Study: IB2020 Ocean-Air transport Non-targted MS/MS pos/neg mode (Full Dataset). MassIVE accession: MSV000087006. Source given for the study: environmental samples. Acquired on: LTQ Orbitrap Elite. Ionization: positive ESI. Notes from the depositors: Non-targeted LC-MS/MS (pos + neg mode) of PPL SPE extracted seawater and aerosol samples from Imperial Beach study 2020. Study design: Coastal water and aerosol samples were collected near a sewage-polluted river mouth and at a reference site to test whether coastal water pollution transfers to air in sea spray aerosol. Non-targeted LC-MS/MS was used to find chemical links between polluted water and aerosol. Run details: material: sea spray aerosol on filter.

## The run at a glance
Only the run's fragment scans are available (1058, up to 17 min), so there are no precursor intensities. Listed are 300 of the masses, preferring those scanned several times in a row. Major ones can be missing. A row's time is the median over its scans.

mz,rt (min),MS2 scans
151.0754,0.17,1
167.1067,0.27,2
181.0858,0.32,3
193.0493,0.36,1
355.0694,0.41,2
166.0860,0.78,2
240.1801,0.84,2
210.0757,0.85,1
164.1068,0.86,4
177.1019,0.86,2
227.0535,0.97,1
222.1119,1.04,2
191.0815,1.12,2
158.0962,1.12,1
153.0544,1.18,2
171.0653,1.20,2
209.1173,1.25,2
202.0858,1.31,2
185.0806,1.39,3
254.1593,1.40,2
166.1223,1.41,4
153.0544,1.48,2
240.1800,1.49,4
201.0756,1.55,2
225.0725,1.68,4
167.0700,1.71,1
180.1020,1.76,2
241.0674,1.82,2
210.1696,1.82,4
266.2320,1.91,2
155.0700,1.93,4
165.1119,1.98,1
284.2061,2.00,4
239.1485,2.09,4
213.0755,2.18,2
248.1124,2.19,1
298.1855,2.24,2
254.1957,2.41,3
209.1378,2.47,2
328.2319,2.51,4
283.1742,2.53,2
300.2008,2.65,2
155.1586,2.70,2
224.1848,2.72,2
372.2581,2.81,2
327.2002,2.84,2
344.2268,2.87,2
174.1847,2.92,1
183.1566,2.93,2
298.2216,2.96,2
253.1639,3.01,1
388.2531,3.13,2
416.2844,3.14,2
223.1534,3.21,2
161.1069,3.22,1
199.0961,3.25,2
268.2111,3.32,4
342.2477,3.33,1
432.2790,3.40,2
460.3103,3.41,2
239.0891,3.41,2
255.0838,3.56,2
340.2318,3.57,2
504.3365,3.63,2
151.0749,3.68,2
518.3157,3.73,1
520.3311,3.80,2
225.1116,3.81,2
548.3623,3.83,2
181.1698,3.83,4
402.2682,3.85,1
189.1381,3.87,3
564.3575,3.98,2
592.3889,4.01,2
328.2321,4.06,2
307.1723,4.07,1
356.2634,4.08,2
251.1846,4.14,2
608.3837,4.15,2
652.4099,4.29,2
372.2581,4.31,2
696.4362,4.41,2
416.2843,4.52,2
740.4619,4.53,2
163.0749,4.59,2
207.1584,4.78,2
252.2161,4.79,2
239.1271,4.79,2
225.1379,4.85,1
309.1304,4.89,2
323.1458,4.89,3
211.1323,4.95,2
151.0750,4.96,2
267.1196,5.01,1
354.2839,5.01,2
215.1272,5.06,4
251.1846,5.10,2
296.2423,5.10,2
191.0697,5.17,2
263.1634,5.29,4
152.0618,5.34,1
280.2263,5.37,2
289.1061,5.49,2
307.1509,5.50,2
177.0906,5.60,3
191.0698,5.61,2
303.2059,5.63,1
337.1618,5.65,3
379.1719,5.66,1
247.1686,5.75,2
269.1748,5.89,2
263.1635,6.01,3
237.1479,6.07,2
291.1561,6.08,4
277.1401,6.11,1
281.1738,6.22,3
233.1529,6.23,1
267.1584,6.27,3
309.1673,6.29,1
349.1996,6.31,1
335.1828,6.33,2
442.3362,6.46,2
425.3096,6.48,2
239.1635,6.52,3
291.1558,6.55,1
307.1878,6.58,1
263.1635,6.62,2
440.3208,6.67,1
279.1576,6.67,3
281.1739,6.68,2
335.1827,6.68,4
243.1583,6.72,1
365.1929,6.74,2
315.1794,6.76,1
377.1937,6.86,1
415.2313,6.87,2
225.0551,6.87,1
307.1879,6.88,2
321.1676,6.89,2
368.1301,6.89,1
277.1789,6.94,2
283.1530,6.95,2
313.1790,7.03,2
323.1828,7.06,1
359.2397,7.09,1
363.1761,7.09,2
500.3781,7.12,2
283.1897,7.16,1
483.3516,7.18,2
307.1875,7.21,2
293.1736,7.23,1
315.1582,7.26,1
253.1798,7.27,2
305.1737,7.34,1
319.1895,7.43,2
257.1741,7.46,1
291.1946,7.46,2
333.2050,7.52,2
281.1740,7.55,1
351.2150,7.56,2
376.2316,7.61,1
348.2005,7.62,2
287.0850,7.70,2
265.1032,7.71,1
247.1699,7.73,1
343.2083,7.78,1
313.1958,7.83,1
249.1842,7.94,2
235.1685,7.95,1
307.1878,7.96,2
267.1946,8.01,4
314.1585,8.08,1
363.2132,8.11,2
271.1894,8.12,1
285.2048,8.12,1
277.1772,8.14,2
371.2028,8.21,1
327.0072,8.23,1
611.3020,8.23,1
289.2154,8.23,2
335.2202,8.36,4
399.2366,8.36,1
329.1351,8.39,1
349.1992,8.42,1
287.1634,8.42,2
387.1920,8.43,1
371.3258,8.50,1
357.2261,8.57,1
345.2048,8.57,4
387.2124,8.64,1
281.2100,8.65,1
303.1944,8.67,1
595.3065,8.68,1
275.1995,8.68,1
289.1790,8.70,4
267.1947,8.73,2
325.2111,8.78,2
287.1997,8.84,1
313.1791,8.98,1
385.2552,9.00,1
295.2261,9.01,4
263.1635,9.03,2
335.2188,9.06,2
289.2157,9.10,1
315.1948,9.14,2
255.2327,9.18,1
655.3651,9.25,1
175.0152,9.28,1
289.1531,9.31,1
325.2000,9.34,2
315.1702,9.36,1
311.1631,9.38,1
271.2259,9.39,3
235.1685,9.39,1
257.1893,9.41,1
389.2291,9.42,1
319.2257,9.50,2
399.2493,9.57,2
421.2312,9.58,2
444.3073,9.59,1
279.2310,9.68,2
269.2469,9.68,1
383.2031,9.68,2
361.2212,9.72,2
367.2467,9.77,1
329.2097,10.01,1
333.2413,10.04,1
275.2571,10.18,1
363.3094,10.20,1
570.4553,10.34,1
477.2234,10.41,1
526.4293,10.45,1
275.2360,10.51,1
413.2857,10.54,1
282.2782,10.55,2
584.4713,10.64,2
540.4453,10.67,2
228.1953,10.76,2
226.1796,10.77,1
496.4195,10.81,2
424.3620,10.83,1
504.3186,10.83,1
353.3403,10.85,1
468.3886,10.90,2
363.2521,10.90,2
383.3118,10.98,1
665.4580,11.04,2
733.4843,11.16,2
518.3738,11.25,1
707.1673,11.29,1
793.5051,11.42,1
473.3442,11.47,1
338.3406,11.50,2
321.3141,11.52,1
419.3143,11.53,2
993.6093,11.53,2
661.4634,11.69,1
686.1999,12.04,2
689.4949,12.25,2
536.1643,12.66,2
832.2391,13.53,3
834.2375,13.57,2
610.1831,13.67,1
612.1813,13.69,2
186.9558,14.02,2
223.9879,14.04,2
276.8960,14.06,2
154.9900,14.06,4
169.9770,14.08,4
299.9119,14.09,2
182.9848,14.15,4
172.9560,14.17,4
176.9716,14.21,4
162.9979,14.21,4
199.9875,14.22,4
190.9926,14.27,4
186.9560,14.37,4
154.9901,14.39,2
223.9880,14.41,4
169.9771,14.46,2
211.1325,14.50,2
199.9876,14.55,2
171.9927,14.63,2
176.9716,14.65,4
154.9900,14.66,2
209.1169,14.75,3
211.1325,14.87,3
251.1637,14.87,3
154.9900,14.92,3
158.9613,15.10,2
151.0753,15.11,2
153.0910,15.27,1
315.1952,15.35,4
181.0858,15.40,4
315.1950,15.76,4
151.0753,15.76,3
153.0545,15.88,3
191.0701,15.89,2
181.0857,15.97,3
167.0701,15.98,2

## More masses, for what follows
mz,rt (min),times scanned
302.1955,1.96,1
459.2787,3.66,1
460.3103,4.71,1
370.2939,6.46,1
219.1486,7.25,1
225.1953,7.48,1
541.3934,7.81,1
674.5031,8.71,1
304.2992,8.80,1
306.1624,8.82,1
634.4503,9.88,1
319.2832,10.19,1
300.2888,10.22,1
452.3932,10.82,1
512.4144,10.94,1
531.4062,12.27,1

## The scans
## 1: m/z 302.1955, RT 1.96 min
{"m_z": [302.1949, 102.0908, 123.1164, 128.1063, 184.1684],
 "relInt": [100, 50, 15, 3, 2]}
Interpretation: Tentatively CC1(C)CC(OC(=O)CCC(=O)O)CC(C)(C)N1CCO (C15H27NO5, [M+H]+). (p = 0.63).
Candidates for C15H27NO5 [M+H]+, with the chance of each:
- CC1(C)CC(OC(=O)CCC(=O)O)CC(C)(C)N1CCO (63%)
- CC1(C)CC(O)CC(C)(C)N1CCOC(=O)CCC(=O)O (5%)
- CCON1C(C)(C)CC(OC(=O)CCC(=O)O)CC1(C)C (4%)
- CC(O)N1C(C)(C)CC(OC(=O)CCC(=O)O)CC1(C)C (3%)
- other (25%)
Annotated peaks:
- m/z 302.1949 C15H28NO5+ precursor
- m/z 184.1684 C11H22NO+
- m/z 128.1063 C7H14NO+
- m/z 123.1164 C9H15+
- m/z 102.0908 C5H12NO+

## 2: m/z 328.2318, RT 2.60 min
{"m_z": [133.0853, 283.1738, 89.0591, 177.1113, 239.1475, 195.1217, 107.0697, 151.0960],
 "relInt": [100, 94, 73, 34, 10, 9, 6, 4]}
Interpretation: Tentatively CCOCCOCCOCCOCCOCCOCCO (C14H30O7, [M+NH4]+). (p = 0.63).
Candidates for C14H30O7 [M+NH4]+, with the chance of each:
- CCOCCOCCOCCOCCOCCOCCO (63%)
- other (37%)
Annotated peaks:
- m/z 283.1738 C12H27O7+ (loss of C2H7N)
- m/z 239.1475 C10H23O6+ (loss of C4H11NO)
- m/z 195.1217 C8H19O5+
- m/z 177.1113 C8H17O4+
- m/z 151.0960 C6H15O4+
- m/z 133.0853 C6H13O3+
- m/z 107.0697 C4H11O3+
- m/z 89.0591 C4H9O2+

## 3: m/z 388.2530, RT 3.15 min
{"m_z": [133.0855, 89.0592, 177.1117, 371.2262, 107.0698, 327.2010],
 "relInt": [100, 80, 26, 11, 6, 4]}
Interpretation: [M+NH4]+ of C16H34O9: Octaethylene glycol, OCCOCCOCCOCCOCCOCCOCCOCCO. (p = 0.90). Likely class: Organooxygen compounds.
Candidates for C16H34O9 [M+NH4]+, with the chance of each:
- Octaethylene glycol, OCCOCCOCCOCCOCCOCCOCCOCCO (90%)
- other (10%)
Annotated peaks:
- m/z 371.2262 C16H35O9+ (loss of NH3)
- m/z 327.2010 C14H31O8+ (loss of C2H7NO)
- m/z 177.1117 C8H17O4+
- m/z 133.0855 C6H13O3+
- m/z 107.0698 C4H11O3+
- m/z 89.0592 C4H9O2+

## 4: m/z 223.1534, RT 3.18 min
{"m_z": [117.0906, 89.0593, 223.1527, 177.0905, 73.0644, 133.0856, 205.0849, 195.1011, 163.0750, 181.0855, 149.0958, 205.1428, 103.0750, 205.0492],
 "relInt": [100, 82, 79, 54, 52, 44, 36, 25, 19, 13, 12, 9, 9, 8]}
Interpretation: [M+H]+ of C10H22O5, probably 3,6,9,12-Tetraoxatetradecan-1-ol, CCOCCOCCOCCOCCO. (p = 0.73).
Candidates for C10H22O5 [M+H]+, with the chance of each:
- 3,6,9,12-Tetraoxatetradecan-1-ol, CCOCCOCCOCCOCCO (73%)
- other (27%)
Annotated peaks:
- m/z 223.1527 C10H23O5+ precursor
- m/z 205.1428 C10H21O4+ (loss of H2O)
- m/z 133.0856 C6H13O3+ (loss of C4H10O2)
- m/z 117.0906 C6H13O2+
- m/z 103.0750 C5H11O2+
- m/z 89.0593 C4H9O2+
- m/z 73.0644 C4H9O+

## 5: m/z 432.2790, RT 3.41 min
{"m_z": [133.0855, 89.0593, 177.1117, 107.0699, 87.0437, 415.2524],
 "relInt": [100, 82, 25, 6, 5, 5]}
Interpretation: [M+NH4]+ of C18H38O10, probably Nonaethylene glycol, OCCOCCOCCOCCOCCOCCOCCOCCOCCO. (p = 0.88). Likely class: Organooxygen compounds.
Candidates for C18H38O10 [M+NH4]+, with the chance of each:
- Nonaethylene glycol, OCCOCCOCCOCCOCCOCCOCCOCCOCCO (88%)
- other (12%)
Annotated peaks:
- m/z 415.2524 C18H39O10+ (loss of NH3)
- m/z 177.1117 C8H17O4+
- m/z 133.0855 C6H13O3+
- m/z 107.0699 C4H11O3+
- m/z 89.0593 C4H9O2+
- m/z 87.0437 C4H7O2+

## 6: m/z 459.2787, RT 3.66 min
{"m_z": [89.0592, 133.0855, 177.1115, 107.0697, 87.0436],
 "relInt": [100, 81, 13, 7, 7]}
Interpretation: [M+H]+ of C20H42O11, probably decaethylene glycol, OCCOCCOCCOCCOCCOCCOCCOCCOCCOCCO. (p = 0.72). Likely class: Organooxygen compounds.
Candidates for C20H42O11 [M+H]+, with the chance of each:
- decaethylene glycol, OCCOCCOCCOCCOCCOCCOCCOCCOCCOCCO (72%)
- other (28%)
Annotated peaks:
- m/z 177.1115 C8H17O4+
- m/z 133.0855 C6H13O3+
- m/z 107.0697 C4H11O3+
- m/z 89.0592 C4H9O2+
- m/z 87.0436 C4H7O2+

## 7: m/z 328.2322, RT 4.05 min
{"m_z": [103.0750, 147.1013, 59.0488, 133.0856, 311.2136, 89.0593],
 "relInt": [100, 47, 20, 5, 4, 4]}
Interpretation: Tentatively COCCOCCOCCOCCOCCOCCOC or a related isomer (C14H30O7, [M+NH4]+). (p = 0.50). Likely class: Organooxygen compounds.
Candidates for C14H30O7 [M+NH4]+, with the chance of each:
- COCCOCCOCCOCCOCCOCCOC (32%)
- COCCOCCOCCOCCCOCCOCCO (6%)
- OCCOCCOCCCOCCCOCCOCCO (5%)
- other (57%)
Annotated peaks:
- m/z 147.1013 C7H15O3+
- m/z 133.0856 C6H13O3+
- m/z 103.0750 C5H11O2+
- m/z 89.0593 C4H9O2+
- m/z 59.0488 C3H7O+

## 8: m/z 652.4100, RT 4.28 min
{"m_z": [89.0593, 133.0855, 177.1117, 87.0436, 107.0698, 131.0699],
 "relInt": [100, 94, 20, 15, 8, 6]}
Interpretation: Level 3: C28H58O15 | [M+NH4]+ | HO-PEG14-OH or isomer | OCCOCCOCCOCCOCCOCCOCCOCCOCCOCCOCCOCCOCCOCCO.
Annotated peaks:
- m/z 177.1117 C8H17O4+
- m/z 133.0855 C6H13O3+
- m/z 131.0699 C6H11O3+
- m/z 89.0593 C4H9O2+
- m/z 87.0436 C4H7O2+

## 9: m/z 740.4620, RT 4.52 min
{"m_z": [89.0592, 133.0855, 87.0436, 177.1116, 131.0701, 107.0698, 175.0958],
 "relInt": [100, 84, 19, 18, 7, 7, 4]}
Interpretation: [M+NH4]+ of C32H66O17, probably HO-PEG16-OH, OCCOCCOCCOCCOCCOCCOCCOCCOCCOCCOCCOCCOCCOCCOCCOCCO. (p = 0.84). Likely class: Organooxygen compounds.
Candidates for C32H66O17 [M+NH4]+, with the chance of each:
- HO-PEG16-OH, OCCOCCOCCOCCOCCOCCOCCOCCOCCOCCOCCOCCOCCOCCOCCOCCO (84%)
- other (16%)
Annotated peaks:
- m/z 177.1116 C8H17O4+
- m/z 175.0958 C8H15O4+
- m/z 133.0855 C6H13O3+
- m/z 131.0701 C6H11O3+
- m/z 107.0698 C4H11O3+
- m/z 89.0592 C4H9O2+
- m/z 87.0436 C4H7O2+

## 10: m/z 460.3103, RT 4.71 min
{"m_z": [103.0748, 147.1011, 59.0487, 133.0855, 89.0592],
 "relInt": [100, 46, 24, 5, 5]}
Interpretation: [M+NH4]+ of C20H42O10, probably COCCOCCOCCOCCOCCOCCOCCOCCOCCOC. (p = 0.73). Likely class: Organooxygen compounds.
Candidates for C20H42O10 [M+NH4]+, with the chance of each:
- COCCOCCOCCOCCOCCOCCOCCOCCOCCOC (73%)
- other (27%)
Annotated peaks:
- m/z 147.1011 C7H15O3+
- m/z 133.0855 C6H13O3+
- m/z 103.0748 C5H11O2+
- m/z 89.0592 C4H9O2+
- m/z 59.0487 C3H7O+

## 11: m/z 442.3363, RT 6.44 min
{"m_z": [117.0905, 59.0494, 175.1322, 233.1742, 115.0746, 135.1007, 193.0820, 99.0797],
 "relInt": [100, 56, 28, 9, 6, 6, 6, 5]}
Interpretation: [M+NH4]+ of C21H44O8, probably PPG (7), CC(O)COC(C)COC(C)COC(C)COC(C)COC(C)COC(C)CO. (p = 0.81).
Candidates for C21H44O8 [M+NH4]+, with the chance of each:
- PPG (7), CC(O)COC(C)COC(C)COC(C)COC(C)COC(C)COC(C)CO (81%)
- CC(O)COCC(C)OCC(C)OCC(C)OCC(C)OCC(C)OCC(C)O (3%)
- other (16%)
Annotated peaks:
- m/z 233.1742 C12H25O4+
- m/z 175.1322 C9H19O3+
- m/z 135.1007 C6H15O3+
- m/z 117.0905 C6H13O2+
- m/z 115.0746 C6H11O2+
- m/z 99.0797 C6H11O+
- m/z 59.0494 C3H7O+

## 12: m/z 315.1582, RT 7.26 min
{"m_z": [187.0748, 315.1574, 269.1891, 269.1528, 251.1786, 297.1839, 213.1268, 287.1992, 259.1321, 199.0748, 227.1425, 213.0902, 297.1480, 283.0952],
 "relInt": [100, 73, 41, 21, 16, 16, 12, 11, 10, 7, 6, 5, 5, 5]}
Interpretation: Tentatively CC(=O)c1ccc2c(c1)C(=O)CC1C(C)(C(=O)O)CCCC21C (C19H22O4, [M+H]+). (p = 0.52). Likely class: Prenol lipids.
Candidates for C19H22O4 [M+H]+, with the chance of each:
- CC(=O)c1ccc2c(c1)C(=O)CC1C(C)(C(=O)O)CCCC21C (52%)
- other (48%)
Annotated peaks:
- m/z 315.1574 C19H23O4+ precursor
- m/z 297.1480 C19H21O3+ (loss of H2O)
- m/z 269.1528 C18H21O2+ (loss of CH2O2)
- m/z 259.1321 C16H19O3+ (loss of C3H4O)
- m/z 227.1425 C16H19O+ (loss of C3H4O3)
- m/z 213.1268 C15H17O+
- m/z 213.0902 C14H13O2+
- m/z 199.0748 C13H11O2+
- m/z 187.0748 C12H11O2+

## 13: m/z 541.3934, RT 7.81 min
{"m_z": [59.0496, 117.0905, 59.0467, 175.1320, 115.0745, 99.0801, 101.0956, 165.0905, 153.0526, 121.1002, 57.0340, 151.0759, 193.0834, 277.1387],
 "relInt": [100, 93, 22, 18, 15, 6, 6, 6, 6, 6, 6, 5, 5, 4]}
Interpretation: [M+H]+ of C27H56O10, probably PPG (9), CC(O)COC(C)COC(C)COC(C)COC(C)COC(C)COC(C)COC(C)COC(C)CO. (p = 0.76). Likely class: Organooxygen compounds.
Candidates for C27H56O10 [M+H]+, with the chance of each:
- PPG (9), CC(O)COC(C)COC(C)COC(C)COC(C)COC(C)COC(C)COC(C)COC(C)CO (76%)
- other (24%)
Annotated peaks:
- m/z 175.1320 C9H19O3+
- m/z 165.0905 C10H13O2+
- m/z 121.1002 C9H13+
- m/z 117.0905 C6H13O2+
- m/z 115.0745 C6H11O2+
- m/z 101.0956 C6H13O+
- m/z 99.0801 C6H11O+
- m/z 59.0496 C3H7O+
- m/z 57.0340 C3H5O+

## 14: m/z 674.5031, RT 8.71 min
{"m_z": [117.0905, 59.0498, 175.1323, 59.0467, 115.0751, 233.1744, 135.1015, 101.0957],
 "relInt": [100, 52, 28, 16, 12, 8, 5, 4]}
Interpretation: [M+NH4]+ of C33H68O12, probably PPG (11), CC(O)COC(C)COC(C)COC(C)COC(C)COC(C)COC(C)COC(C)COC(C)COC(C)COC(C)CO. (p = 0.87). Likely class: Organooxygen compounds.
Candidates for C33H68O12 [M+NH4]+, with the chance of each:
- PPG (11), CC(O)COC(C)COC(C)COC(C)COC(C)COC(C)COC(C)COC(C)COC(C)COC(C)COC(C)CO (87%)
- other (13%)
Annotated peaks:
- m/z 233.1744 C12H25O4+
- m/z 175.1323 C9H19O3+
- m/z 135.1015 C6H15O3+
- m/z 117.0905 C6H13O2+
- m/z 115.0751 C6H11O2+
- m/z 101.0957 C6H13O+
- m/z 59.0498 C3H7O+

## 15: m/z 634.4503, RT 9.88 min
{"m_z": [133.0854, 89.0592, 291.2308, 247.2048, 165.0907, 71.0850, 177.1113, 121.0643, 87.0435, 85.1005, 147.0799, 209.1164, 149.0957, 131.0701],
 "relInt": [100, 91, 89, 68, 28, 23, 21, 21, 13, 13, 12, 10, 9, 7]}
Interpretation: Nonoxynol-9, C33H60O10, [M+NH4]+, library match (level 2). SMILES C(COCCOCCOCCOCCOCCOc1ccc(CCCCCCCCC)cc1)OCCOCCOCCO. (Phenol ethers).
Annotated peaks:
- m/z 291.2308 C19H31O2+
- m/z 247.2048 C17H27O+
- m/z 209.1164 C12H17O3+
- m/z 177.1113 C8H17O4+
- m/z 165.0907 C10H13O2+
- m/z 149.0957 C10H13O+
- m/z 147.0799 C10H11O+
- m/z 133.0854 C6H13O3+
- m/z 131.0701 C6H11O3+
- m/z 121.0643 C8H9O+
- m/z 89.0592 C4H9O2+
- m/z 87.0435 C4H7O2+
- m/z 85.1005 C6H13+
- m/z 71.0850 C5H11+

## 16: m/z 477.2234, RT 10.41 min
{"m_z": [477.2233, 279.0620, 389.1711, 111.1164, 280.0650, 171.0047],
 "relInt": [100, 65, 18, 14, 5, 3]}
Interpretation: Tentatively CC(C)C(=O)OCC(C)(C)C(OC(=O)c1ccccc1C(=O)OCc1ccccc1)C(C)C or a related isomer (C27H34O6, [M+Na]+). (p = 0.56). Likely class: Benzene and substituted derivatives.
Annotated peaks:
- m/z 477.2233 C27H34NaO6+ precursor
- m/z 389.1711 C23H26NaO4+ (loss of C4H8O2)
- m/z 279.0620 C15H12NaO4+
- m/z 111.1164 C8H15+

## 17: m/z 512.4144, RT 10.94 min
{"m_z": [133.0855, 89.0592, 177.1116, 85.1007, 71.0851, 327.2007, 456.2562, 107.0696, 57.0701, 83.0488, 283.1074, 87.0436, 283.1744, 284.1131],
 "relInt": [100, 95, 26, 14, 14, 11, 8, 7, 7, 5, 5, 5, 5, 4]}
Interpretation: Tentatively Dodecylheptaglycol, CCCCCCCCCCCCOCCOCCOCCOCCOCCOCCOCCO or a related isomer (C26H54O8, [M+NH4]+). (p = 0.68). Likely class: Organooxygen compounds.
Annotated peaks:
- m/z 327.2007 C14H31O8+
- m/z 283.1744 C12H27O7+
- m/z 177.1116 C8H17O4+
- m/z 133.0855 C6H13O3+
- m/z 107.0696 C4H11O3+
- m/z 89.0592 C4H9O2+
- m/z 87.0436 C4H7O2+
- m/z 85.1007 C6H13+
- m/z 83.0488 C5H7O+
- m/z 71.0851 C5H11+
- m/z 57.0701 C4H9+

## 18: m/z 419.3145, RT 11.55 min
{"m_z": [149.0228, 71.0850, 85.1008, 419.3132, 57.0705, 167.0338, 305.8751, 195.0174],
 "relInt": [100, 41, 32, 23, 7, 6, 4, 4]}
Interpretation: Likely Diisononyl phthalate, CC(C)CCCCCCOC(=O)c1ccccc1C(=O)OCCCCCCC(C)C or a close isomer (C26H42O4, [M+H]+). (p = 0.87). Likely class: Benzene and substituted derivatives. This scan alone may not settle the call.
Candidates for C26H42O4 [M+H]+, with the chance of each:
- Diisononyl phthalate, CC(C)CCCCCCOC(=O)c1ccccc1C(=O)OCCCCCCC(C)C (40%)
- Dinonyl phthalate, CCCCCCCCCOC(=O)c1ccccc1C(=O)OCCCCCCCCC (7%)
- 2-(16-methylheptadecoxycarbonyl)benzoic acid, CC(C)CCCCCCCCCCCCCCCOC(=O)c1ccccc1C(=O)O (5%)
- Octyl decyl phthalate, CCCCCCCCCCOC(=O)c1ccccc1C(=O)OCCCCCCCC (4%)
- 2-(15-methylheptadecoxycarbonyl)benzoic acid, CCC(C)CCCCCCCCCCCCCCOC(=O)c1ccccc1C(=O)O (4%)
- other (40%)
Annotated peaks:
- m/z 419.3132 C26H43O4+ precursor
- m/z 167.0338 C8H7O4+
- m/z 149.0228 C8H5O3+
- m/z 85.1008 C6H13+
- m/z 71.0850 C5H11+
- m/z 57.0705 C4H9+

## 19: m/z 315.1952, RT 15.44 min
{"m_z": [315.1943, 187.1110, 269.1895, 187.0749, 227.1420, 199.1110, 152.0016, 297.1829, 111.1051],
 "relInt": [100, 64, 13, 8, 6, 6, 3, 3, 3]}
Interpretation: Tentatively CC(C)c1ccc2c(c1)C(=O)CC1C(C)(C(=O)O)CCCC21C (C20H26O3, [M+H]+). (p = 0.57). Likely class: Prenol lipids.
Candidates for C20H26O3 [M+H]+, with the chance of each:
- CC(C)c1ccc2c(c1)C(=O)CC1C(C)(C(=O)O)CCCC21C (57%)
- CC(C)c1ccc2c(c1)C(=O)CC1C(C)(OC=O)CCCC21C (9%)
- CC(C)c1cc2c(cc1O)C1(C)CCCC3(C)C(=O)OC(C2)C31 (5%)
- CC(C)c1ccc2c(c1)C(=O)CC1(C)C(C(=O)O)CCCC21C (4%)
- other (25%)
Annotated peaks:
- m/z 315.1943 C20H27O3+ precursor
- m/z 297.1829 C20H25O2+ (loss of H2O)
- m/z 269.1895 C19H25O+ (loss of CH2O2)
- m/z 227.1420 C16H19O+ (loss of C4H8O2)
- m/z 199.1110 C14H15O+
- m/z 187.1110 C13H15O+
- m/z 187.0749 C12H11O2+

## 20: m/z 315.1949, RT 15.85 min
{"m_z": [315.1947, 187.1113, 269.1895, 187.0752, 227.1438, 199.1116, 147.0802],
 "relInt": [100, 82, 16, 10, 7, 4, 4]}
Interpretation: C20H26O3, [M+H]+: 1,4a-dimethyl-9-oxo-7-propan-2-yl-3,4,10,10a-tetrahydro-2H-phenanthrene-1-carboxylic acid or an isomer (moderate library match). CC(C)c1ccc2c(c1)C(=O)CC1C(C)(C(=O)O)CCCC21C.
Annotated peaks:
- m/z 315.1947 C20H27O3+ precursor
- m/z 269.1895 C19H25O+ (loss of CH2O2)
- m/z 199.1116 C14H15O+
- m/z 187.1113 C13H15O+
- m/z 147.0802 C10H11O+

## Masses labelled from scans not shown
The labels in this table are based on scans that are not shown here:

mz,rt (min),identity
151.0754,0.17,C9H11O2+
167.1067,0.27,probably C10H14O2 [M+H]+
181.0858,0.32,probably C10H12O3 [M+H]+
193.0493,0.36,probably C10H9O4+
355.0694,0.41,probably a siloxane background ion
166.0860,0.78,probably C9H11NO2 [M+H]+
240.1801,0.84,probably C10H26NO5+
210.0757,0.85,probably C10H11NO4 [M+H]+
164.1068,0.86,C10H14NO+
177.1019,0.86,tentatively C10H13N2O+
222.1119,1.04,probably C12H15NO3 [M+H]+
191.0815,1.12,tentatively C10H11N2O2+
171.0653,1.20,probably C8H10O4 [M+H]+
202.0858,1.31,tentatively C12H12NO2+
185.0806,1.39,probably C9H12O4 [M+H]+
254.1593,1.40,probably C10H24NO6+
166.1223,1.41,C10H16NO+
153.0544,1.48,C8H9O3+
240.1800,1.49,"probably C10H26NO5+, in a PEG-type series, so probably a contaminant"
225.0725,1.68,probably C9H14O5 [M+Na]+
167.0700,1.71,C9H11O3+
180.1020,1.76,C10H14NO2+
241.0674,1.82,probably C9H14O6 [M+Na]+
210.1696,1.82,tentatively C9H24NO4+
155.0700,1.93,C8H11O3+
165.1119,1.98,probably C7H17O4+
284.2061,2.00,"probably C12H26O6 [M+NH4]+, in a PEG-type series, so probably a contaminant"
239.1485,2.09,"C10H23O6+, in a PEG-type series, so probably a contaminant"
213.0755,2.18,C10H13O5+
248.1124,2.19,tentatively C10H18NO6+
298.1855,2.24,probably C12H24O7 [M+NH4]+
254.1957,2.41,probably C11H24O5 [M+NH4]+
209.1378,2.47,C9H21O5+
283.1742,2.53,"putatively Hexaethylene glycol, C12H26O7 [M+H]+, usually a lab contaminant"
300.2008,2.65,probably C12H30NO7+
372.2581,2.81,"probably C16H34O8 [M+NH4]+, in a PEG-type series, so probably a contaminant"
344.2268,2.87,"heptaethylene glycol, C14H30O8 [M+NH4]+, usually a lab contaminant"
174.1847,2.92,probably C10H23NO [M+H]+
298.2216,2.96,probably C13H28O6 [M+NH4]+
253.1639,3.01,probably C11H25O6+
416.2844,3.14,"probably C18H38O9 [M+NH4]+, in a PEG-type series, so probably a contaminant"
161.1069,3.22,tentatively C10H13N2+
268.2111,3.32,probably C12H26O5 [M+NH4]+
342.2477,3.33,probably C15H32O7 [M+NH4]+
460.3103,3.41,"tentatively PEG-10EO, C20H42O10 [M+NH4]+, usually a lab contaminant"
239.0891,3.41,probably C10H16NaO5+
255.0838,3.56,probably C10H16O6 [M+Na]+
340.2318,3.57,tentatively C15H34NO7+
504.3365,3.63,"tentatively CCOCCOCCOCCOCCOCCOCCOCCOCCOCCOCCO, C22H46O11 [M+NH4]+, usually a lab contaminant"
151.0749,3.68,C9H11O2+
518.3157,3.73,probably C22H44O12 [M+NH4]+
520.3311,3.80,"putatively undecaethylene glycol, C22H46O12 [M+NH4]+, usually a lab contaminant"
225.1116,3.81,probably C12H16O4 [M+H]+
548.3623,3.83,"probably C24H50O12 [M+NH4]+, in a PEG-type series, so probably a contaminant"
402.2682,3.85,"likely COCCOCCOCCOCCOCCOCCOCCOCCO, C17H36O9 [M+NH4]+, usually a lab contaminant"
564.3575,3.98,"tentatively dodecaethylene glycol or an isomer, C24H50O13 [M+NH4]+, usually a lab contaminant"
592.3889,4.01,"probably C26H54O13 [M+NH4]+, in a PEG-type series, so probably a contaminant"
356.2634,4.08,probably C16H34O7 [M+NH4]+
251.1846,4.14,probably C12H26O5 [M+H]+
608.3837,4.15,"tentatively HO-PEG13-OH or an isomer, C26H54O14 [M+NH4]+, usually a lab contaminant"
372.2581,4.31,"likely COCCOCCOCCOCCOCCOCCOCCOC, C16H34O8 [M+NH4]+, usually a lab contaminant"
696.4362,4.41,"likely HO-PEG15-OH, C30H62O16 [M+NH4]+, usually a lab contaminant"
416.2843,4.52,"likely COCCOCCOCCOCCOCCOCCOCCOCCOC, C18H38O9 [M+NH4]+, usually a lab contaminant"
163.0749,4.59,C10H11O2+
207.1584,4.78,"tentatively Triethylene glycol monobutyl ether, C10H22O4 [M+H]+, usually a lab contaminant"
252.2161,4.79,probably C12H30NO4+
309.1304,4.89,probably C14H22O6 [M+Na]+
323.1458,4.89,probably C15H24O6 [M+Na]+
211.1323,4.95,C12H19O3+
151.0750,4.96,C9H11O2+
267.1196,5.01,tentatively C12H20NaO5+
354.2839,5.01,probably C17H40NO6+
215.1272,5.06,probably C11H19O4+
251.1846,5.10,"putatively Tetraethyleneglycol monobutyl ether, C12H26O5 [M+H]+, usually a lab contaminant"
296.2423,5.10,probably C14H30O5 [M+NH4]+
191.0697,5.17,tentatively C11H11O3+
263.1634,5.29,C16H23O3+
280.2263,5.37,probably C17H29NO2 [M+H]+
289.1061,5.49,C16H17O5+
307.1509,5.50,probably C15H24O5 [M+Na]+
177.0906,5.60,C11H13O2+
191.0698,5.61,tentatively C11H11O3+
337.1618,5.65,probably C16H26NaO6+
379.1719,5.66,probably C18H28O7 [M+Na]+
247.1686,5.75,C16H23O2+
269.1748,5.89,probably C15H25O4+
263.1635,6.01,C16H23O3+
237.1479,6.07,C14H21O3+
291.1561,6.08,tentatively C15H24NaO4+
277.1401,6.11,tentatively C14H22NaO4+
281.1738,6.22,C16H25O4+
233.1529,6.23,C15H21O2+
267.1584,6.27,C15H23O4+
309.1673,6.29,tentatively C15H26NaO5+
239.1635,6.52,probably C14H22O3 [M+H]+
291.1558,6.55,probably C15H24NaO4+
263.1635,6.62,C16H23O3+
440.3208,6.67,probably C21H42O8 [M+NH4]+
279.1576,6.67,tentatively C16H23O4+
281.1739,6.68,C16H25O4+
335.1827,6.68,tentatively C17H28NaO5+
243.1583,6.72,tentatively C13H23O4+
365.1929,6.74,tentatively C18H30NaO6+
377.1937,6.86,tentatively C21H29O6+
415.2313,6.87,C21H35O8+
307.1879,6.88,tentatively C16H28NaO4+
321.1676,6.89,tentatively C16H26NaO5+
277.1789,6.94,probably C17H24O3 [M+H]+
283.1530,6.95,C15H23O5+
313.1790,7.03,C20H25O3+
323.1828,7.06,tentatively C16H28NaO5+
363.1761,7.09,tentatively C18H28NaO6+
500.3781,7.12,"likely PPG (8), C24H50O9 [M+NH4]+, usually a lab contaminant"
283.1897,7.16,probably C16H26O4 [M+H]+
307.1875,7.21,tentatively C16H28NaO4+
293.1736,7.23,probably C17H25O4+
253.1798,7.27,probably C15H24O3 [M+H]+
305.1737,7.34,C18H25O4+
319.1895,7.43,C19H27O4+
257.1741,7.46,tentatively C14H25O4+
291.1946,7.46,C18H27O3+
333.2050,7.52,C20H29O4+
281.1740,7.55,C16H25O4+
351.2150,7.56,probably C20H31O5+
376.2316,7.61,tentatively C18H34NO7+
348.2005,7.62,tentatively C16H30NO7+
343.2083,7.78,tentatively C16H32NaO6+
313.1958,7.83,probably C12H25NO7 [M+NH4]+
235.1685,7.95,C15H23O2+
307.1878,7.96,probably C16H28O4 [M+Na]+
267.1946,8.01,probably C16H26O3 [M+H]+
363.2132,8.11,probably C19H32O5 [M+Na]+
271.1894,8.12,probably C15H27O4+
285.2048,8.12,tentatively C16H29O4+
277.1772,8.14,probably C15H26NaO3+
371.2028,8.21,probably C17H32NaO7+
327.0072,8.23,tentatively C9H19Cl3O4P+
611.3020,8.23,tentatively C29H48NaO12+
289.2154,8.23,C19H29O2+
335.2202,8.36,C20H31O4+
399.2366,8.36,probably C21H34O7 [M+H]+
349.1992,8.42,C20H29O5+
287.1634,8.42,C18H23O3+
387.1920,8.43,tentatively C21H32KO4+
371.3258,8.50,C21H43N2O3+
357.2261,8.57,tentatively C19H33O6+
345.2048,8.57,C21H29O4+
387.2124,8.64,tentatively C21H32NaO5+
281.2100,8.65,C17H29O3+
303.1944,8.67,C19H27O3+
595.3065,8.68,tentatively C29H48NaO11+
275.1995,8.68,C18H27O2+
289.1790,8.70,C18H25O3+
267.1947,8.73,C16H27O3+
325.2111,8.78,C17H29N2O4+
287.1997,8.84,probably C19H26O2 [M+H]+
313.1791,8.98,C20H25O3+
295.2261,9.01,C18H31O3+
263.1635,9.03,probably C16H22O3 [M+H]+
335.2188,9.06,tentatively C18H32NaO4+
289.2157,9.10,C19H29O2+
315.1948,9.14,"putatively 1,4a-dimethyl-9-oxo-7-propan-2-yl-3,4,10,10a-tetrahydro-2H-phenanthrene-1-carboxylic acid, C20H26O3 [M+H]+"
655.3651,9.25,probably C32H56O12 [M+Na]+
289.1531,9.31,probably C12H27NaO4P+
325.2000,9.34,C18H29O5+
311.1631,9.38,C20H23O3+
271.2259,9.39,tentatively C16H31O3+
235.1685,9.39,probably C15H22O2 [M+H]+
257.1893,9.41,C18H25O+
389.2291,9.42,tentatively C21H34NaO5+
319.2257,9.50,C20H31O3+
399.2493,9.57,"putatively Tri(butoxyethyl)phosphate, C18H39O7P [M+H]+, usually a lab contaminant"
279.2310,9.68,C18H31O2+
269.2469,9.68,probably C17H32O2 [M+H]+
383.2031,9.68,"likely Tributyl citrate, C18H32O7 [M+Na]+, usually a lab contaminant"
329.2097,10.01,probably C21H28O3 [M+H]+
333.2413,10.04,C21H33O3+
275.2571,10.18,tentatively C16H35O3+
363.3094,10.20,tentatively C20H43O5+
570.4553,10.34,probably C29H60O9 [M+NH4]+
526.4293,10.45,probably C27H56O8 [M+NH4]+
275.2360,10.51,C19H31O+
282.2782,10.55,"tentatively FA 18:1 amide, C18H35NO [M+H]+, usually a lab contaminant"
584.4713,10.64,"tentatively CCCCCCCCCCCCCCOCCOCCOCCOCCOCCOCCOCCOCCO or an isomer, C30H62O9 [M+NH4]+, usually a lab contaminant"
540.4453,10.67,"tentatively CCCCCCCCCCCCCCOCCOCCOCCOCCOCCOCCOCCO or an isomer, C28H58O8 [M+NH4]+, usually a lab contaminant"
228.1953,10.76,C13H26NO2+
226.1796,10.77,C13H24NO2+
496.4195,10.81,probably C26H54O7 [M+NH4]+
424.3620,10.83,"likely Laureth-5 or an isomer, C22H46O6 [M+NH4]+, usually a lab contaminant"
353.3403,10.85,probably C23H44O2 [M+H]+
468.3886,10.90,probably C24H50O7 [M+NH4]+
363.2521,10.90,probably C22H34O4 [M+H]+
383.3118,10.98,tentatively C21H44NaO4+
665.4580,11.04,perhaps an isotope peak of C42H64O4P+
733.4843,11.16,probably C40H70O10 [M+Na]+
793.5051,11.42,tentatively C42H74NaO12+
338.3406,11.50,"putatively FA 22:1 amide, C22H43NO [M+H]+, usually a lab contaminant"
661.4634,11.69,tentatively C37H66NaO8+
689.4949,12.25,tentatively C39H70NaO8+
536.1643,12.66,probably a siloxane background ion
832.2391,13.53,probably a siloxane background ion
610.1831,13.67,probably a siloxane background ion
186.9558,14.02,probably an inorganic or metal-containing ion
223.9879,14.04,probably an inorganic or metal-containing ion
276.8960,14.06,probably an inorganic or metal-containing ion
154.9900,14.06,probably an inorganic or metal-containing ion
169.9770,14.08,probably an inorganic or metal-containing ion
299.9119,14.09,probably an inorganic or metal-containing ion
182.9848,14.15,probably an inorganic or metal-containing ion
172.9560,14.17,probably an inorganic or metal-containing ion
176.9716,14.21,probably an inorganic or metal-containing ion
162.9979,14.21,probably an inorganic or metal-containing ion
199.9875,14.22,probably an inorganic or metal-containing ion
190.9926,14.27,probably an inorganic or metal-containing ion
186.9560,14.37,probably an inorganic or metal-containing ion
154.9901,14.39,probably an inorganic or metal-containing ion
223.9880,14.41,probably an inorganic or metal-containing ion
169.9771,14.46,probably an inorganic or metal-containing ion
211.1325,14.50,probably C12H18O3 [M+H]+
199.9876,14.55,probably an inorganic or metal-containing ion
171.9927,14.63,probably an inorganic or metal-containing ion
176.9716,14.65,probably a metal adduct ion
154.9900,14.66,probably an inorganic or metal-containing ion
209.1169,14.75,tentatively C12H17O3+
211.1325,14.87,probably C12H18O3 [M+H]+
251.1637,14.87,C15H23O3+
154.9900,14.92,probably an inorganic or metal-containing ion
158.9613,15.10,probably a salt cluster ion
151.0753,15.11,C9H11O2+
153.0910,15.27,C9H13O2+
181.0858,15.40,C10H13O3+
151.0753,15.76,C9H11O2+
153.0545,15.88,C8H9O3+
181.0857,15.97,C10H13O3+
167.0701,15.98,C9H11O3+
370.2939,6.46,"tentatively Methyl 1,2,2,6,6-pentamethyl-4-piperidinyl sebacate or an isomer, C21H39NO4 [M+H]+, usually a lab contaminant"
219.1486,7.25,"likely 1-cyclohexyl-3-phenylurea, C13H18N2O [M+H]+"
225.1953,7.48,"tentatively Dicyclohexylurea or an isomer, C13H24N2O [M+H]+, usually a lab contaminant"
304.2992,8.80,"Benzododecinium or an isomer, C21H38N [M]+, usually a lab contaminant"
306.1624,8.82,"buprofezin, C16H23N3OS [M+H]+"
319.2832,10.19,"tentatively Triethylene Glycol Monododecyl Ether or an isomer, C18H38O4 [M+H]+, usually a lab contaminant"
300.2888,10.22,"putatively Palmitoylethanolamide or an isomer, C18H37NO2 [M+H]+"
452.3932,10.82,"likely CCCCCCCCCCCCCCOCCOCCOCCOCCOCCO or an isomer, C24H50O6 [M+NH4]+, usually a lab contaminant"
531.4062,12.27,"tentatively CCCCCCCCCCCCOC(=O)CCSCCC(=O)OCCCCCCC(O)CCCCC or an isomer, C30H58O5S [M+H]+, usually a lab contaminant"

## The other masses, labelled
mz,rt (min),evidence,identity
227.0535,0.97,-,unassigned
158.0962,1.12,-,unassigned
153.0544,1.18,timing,probably [M+H-H2O]+ of the molecule that gives 171.0653 (C8H10O4)
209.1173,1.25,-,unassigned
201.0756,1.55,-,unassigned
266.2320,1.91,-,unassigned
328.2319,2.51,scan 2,"tentatively CCOCCOCCOCCOCCOCCOCCO, C14H30O7 [M+NH4]+, usually a lab contaminant"
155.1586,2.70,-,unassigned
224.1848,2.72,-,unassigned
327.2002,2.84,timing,"probably [M+H]+ of the molecule that gives 344.2268 (heptaethylene glycol), usually a lab contaminant"
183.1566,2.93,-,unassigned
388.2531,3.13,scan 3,"Octaethylene glycol, C16H34O9 [M+NH4]+, usually a lab contaminant"
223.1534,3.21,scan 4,"likely 3,6,9,12-Tetraoxatetradecan-1-ol, C10H22O5 [M+H]+, usually a lab contaminant"
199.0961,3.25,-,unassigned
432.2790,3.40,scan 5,"likely Nonaethylene glycol, C18H38O10 [M+NH4]+, usually a lab contaminant"
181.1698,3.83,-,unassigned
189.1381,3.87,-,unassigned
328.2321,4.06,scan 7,"tentatively COCCOCCOCCOCCOCCOCCOC or an isomer, C14H30O7 [M+NH4]+, usually a lab contaminant"
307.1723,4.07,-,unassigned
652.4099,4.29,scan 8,"tentatively HO-PEG14-OH or an isomer, C28H58O15 [M+NH4]+, usually a lab contaminant"
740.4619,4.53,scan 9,"likely HO-PEG16-OH, C32H66O17 [M+NH4]+, usually a lab contaminant"
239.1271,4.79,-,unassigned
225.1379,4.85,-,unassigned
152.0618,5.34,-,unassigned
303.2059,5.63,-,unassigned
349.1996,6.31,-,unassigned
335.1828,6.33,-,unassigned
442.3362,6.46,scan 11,"likely PPG (7), C21H44O8 [M+NH4]+, usually a lab contaminant"
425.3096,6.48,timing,"probably [M+H]+ of the molecule that gives 442.3362 (likely PPG (7)), usually a lab contaminant"
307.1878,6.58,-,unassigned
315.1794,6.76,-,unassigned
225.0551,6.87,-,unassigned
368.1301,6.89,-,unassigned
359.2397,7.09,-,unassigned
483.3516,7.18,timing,"probably [M+H]+ of the molecule that gives 500.3781 (likely PPG (8)), usually a lab contaminant"
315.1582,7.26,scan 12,"tentatively CC(=O)c1ccc2c(c1)C(=O)CC1C(C)(C(=O)O)CCCC21C, C19H22O4 [M+H]+"
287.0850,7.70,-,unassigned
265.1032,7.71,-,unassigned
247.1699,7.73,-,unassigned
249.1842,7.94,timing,probably [M+H-H2O]+ of the molecule that gives 267.1946 (C16H26O3)
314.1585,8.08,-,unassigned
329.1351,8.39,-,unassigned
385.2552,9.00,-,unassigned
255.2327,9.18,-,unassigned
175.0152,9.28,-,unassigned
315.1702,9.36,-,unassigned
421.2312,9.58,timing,"probably [M+Na]+ of the molecule that gives 399.2493 (putatively Tri(butoxyethyl)phosphate), usually a lab contaminant"
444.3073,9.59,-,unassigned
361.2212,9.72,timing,"probably [M+H]+ of the molecule that gives 383.2031 (likely Tributyl citrate), usually a lab contaminant"
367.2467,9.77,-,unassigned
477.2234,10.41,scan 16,"tentatively CC(C)C(=O)OCC(C)(C)C(OC(=O)c1ccccc1C(=O)OCc1ccccc1)C(C)C or an isomer, C27H34O6 [M+Na]+, usually a lab contaminant"
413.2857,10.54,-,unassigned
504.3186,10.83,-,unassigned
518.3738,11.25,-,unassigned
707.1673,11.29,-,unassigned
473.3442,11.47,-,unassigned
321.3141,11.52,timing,"probably [M+H-NH3]+ of the molecule that gives 338.3406 (putatively FA 22:1 amide), usually a lab contaminant"
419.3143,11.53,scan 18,"likely Diisononyl phthalate or an isomer, C26H42O4 [M+H]+, usually a lab contaminant"
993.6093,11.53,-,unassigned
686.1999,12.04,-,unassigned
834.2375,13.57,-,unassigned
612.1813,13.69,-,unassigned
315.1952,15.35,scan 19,"tentatively CC(C)c1ccc2c(c1)C(=O)CC1C(C)(C(=O)O)CCCC21C, C20H26O3 [M+H]+"
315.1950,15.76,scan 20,"tentatively 1,4a-dimethyl-9-oxo-7-propan-2-yl-3,4,10,10a-tetrahydro-2H-phenanthrene-1-carboxylic acid or an isomer, C20H26O3 [M+H]+"
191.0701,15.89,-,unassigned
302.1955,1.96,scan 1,"tentatively CC1(C)CC(OC(=O)CCC(=O)O)CC(C)(C)N1CCO, C15H27NO5 [M+H]+, usually a lab contaminant"
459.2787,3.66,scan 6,"likely decaethylene glycol, C20H42O11 [M+H]+, usually a lab contaminant"
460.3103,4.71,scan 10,"likely COCCOCCOCCOCCOCCOCCOCCOCCOCCOC, C20H42O10 [M+NH4]+, usually a lab contaminant"
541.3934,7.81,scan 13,"likely PPG (9), C27H56O10 [M+H]+, usually a lab contaminant"
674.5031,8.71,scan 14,"likely PPG (11), C33H68O12 [M+NH4]+, usually a lab contaminant"
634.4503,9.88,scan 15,"putatively Nonoxynol-9, C33H60O10 [M+NH4]+, usually a lab contaminant"
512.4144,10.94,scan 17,"tentatively Dodecylheptaglycol or an isomer, C26H54O8 [M+NH4]+, usually a lab contaminant"

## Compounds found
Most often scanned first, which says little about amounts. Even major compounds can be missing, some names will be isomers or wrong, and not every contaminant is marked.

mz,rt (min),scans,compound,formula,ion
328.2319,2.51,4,"tentatively CCOCCOCCOCCOCCOCCOCCO, usually a lab contaminant",C14H30O7,[M+NH4]+
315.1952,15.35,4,tentatively CC(C)c1ccc2c(c1)C(=O)CC1C(C)(C(=O)O)CCCC21C,C20H26O3,[M+H]+
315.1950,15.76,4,"tentatively 1,4a-dimethyl-9-oxo-7-propan-2-yl-3,4,10,10a-tetrahydro-2H-phenanthrene-1-carboxylic acid or an isomer",C20H26O3,[M+H]+
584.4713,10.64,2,"tentatively CCCCCCCCCCCCCCOCCOCCOCCOCCOCCOCCOCCOCCO or an isomer, usually a lab contaminant",C30H62O9,[M+NH4]+
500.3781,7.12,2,"likely PPG (8), usually a lab contaminant",C24H50O9,[M+NH4]+
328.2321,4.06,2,"tentatively COCCOCCOCCOCCOCCOCCOC or an isomer, usually a lab contaminant",C14H30O7,[M+NH4]+
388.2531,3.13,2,"Octaethylene glycol, usually a lab contaminant",C16H34O9,[M+NH4]+
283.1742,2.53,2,"putatively Hexaethylene glycol, usually a lab contaminant",C12H26O7,[M+H]+
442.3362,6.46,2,"likely PPG (7), usually a lab contaminant",C21H44O8,[M+NH4]+
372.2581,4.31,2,"likely COCCOCCOCCOCCOCCOCCOCCOC, usually a lab contaminant",C16H34O8,[M+NH4]+
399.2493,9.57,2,"putatively Tri(butoxyethyl)phosphate, usually a lab contaminant",C18H39O7P,[M+H]+
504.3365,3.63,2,"tentatively CCOCCOCCOCCOCCOCCOCCOCCOCCOCCOCCO, usually a lab contaminant",C22H46O11,[M+NH4]+
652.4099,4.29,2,"tentatively HO-PEG14-OH or an isomer, usually a lab contaminant",C28H58O15,[M+NH4]+
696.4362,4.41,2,"likely HO-PEG15-OH, usually a lab contaminant",C30H62O16,[M+NH4]+
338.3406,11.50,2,"putatively FA 22:1 amide, usually a lab contaminant",C22H43NO,[M+H]+
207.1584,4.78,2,"tentatively Triethylene glycol monobutyl ether, usually a lab contaminant",C10H22O4,[M+H]+
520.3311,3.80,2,"putatively undecaethylene glycol, usually a lab contaminant",C22H46O12,[M+NH4]+
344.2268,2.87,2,"heptaethylene glycol, usually a lab contaminant",C14H30O8,[M+NH4]+
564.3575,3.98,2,"tentatively dodecaethylene glycol or an isomer, usually a lab contaminant",C24H50O13,[M+NH4]+
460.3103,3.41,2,"tentatively PEG-10EO, usually a lab contaminant",C20H42O10,[M+NH4]+
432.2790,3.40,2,"likely Nonaethylene glycol, usually a lab contaminant",C18H38O10,[M+NH4]+
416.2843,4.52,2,"likely COCCOCCOCCOCCOCCOCCOCCOCCOC, usually a lab contaminant",C18H38O9,[M+NH4]+
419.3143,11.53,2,"likely Diisononyl phthalate or an isomer, usually a lab contaminant",C26H42O4,[M+H]+
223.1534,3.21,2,"likely 3,6,9,12-Tetraoxatetradecan-1-ol, usually a lab contaminant",C10H22O5,[M+H]+
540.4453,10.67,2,"tentatively CCCCCCCCCCCCCCOCCOCCOCCOCCOCCOCCOCCO or an isomer, usually a lab contaminant",C28H58O8,[M+NH4]+
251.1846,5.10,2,"putatively Tetraethyleneglycol monobutyl ether, usually a lab contaminant",C12H26O5,[M+H]+
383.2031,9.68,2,"likely Tributyl citrate, usually a lab contaminant",C18H32O7,[M+Na]+
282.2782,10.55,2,"tentatively FA 18:1 amide, usually a lab contaminant",C18H35NO,[M+H]+
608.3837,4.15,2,"tentatively HO-PEG13-OH or an isomer, usually a lab contaminant",C26H54O14,[M+NH4]+
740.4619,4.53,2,"likely HO-PEG16-OH, usually a lab contaminant",C32H66O17,[M+NH4]+
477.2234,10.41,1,"tentatively CC(C)C(=O)OCC(C)(C)C(OC(=O)c1ccccc1C(=O)OCc1ccccc1)C(C)C or an isomer, usually a lab contaminant",C27H34O6,[M+Na]+
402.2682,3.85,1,"likely COCCOCCOCCOCCOCCOCCOCCOCCO, usually a lab contaminant",C17H36O9,[M+NH4]+
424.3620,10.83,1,"likely Laureth-5 or an isomer, usually a lab contaminant",C22H46O6,[M+NH4]+
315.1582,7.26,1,tentatively CC(=O)c1ccc2c(c1)C(=O)CC1C(C)(C(=O)O)CCCC21C,C19H22O4,[M+H]+
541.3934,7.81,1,"likely PPG (9), usually a lab contaminant",C27H56O10,[M+H]+
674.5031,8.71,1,"likely PPG (11), usually a lab contaminant",C33H68O12,[M+NH4]+
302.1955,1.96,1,"tentatively CC1(C)CC(OC(=O)CCC(=O)O)CC(C)(C)N1CCO, usually a lab contaminant",C15H27NO5,[M+H]+
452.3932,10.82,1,"likely CCCCCCCCCCCCCCOCCOCCOCCOCCOCCO or an isomer, usually a lab contaminant",C24H50O6,[M+NH4]+
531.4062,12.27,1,"tentatively CCCCCCCCCCCCOC(=O)CCSCCC(=O)OCCCCCCC(O)CCCCC or an isomer, usually a lab contaminant",C30H58O5S,[M+H]+
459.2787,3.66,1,"likely decaethylene glycol, usually a lab contaminant",C20H42O11,[M+H]+
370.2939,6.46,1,"tentatively Methyl 1,2,2,6,6-pentamethyl-4-piperidinyl sebacate or an isomer, usually a lab contaminant",C21H39NO4,[M+H]+
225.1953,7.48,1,"tentatively Dicyclohexylurea or an isomer, usually a lab contaminant",C13H24N2O,[M+H]+
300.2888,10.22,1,putatively Palmitoylethanolamide or an isomer,C18H37NO2,[M+H]+
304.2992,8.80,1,"Benzododecinium or an isomer, usually a lab contaminant",C21H38N,[M]+
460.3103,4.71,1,"likely COCCOCCOCCOCCOCCOCCOCCOCCOCCOC, usually a lab contaminant",C20H42O10,[M+NH4]+
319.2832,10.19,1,"tentatively Triethylene Glycol Monododecyl Ether or an isomer, usually a lab contaminant",C18H38O4,[M+H]+
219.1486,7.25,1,likely 1-cyclohexyl-3-phenylurea,C13H18N2O,[M+H]+
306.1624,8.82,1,buprofezin,C16H23N3OS,[M+H]+
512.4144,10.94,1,"tentatively Dodecylheptaglycol or an isomer, usually a lab contaminant",C26H54O8,[M+NH4]+
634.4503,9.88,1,"putatively Nonoxynol-9, usually a lab contaminant",C33H60O10,[M+NH4]+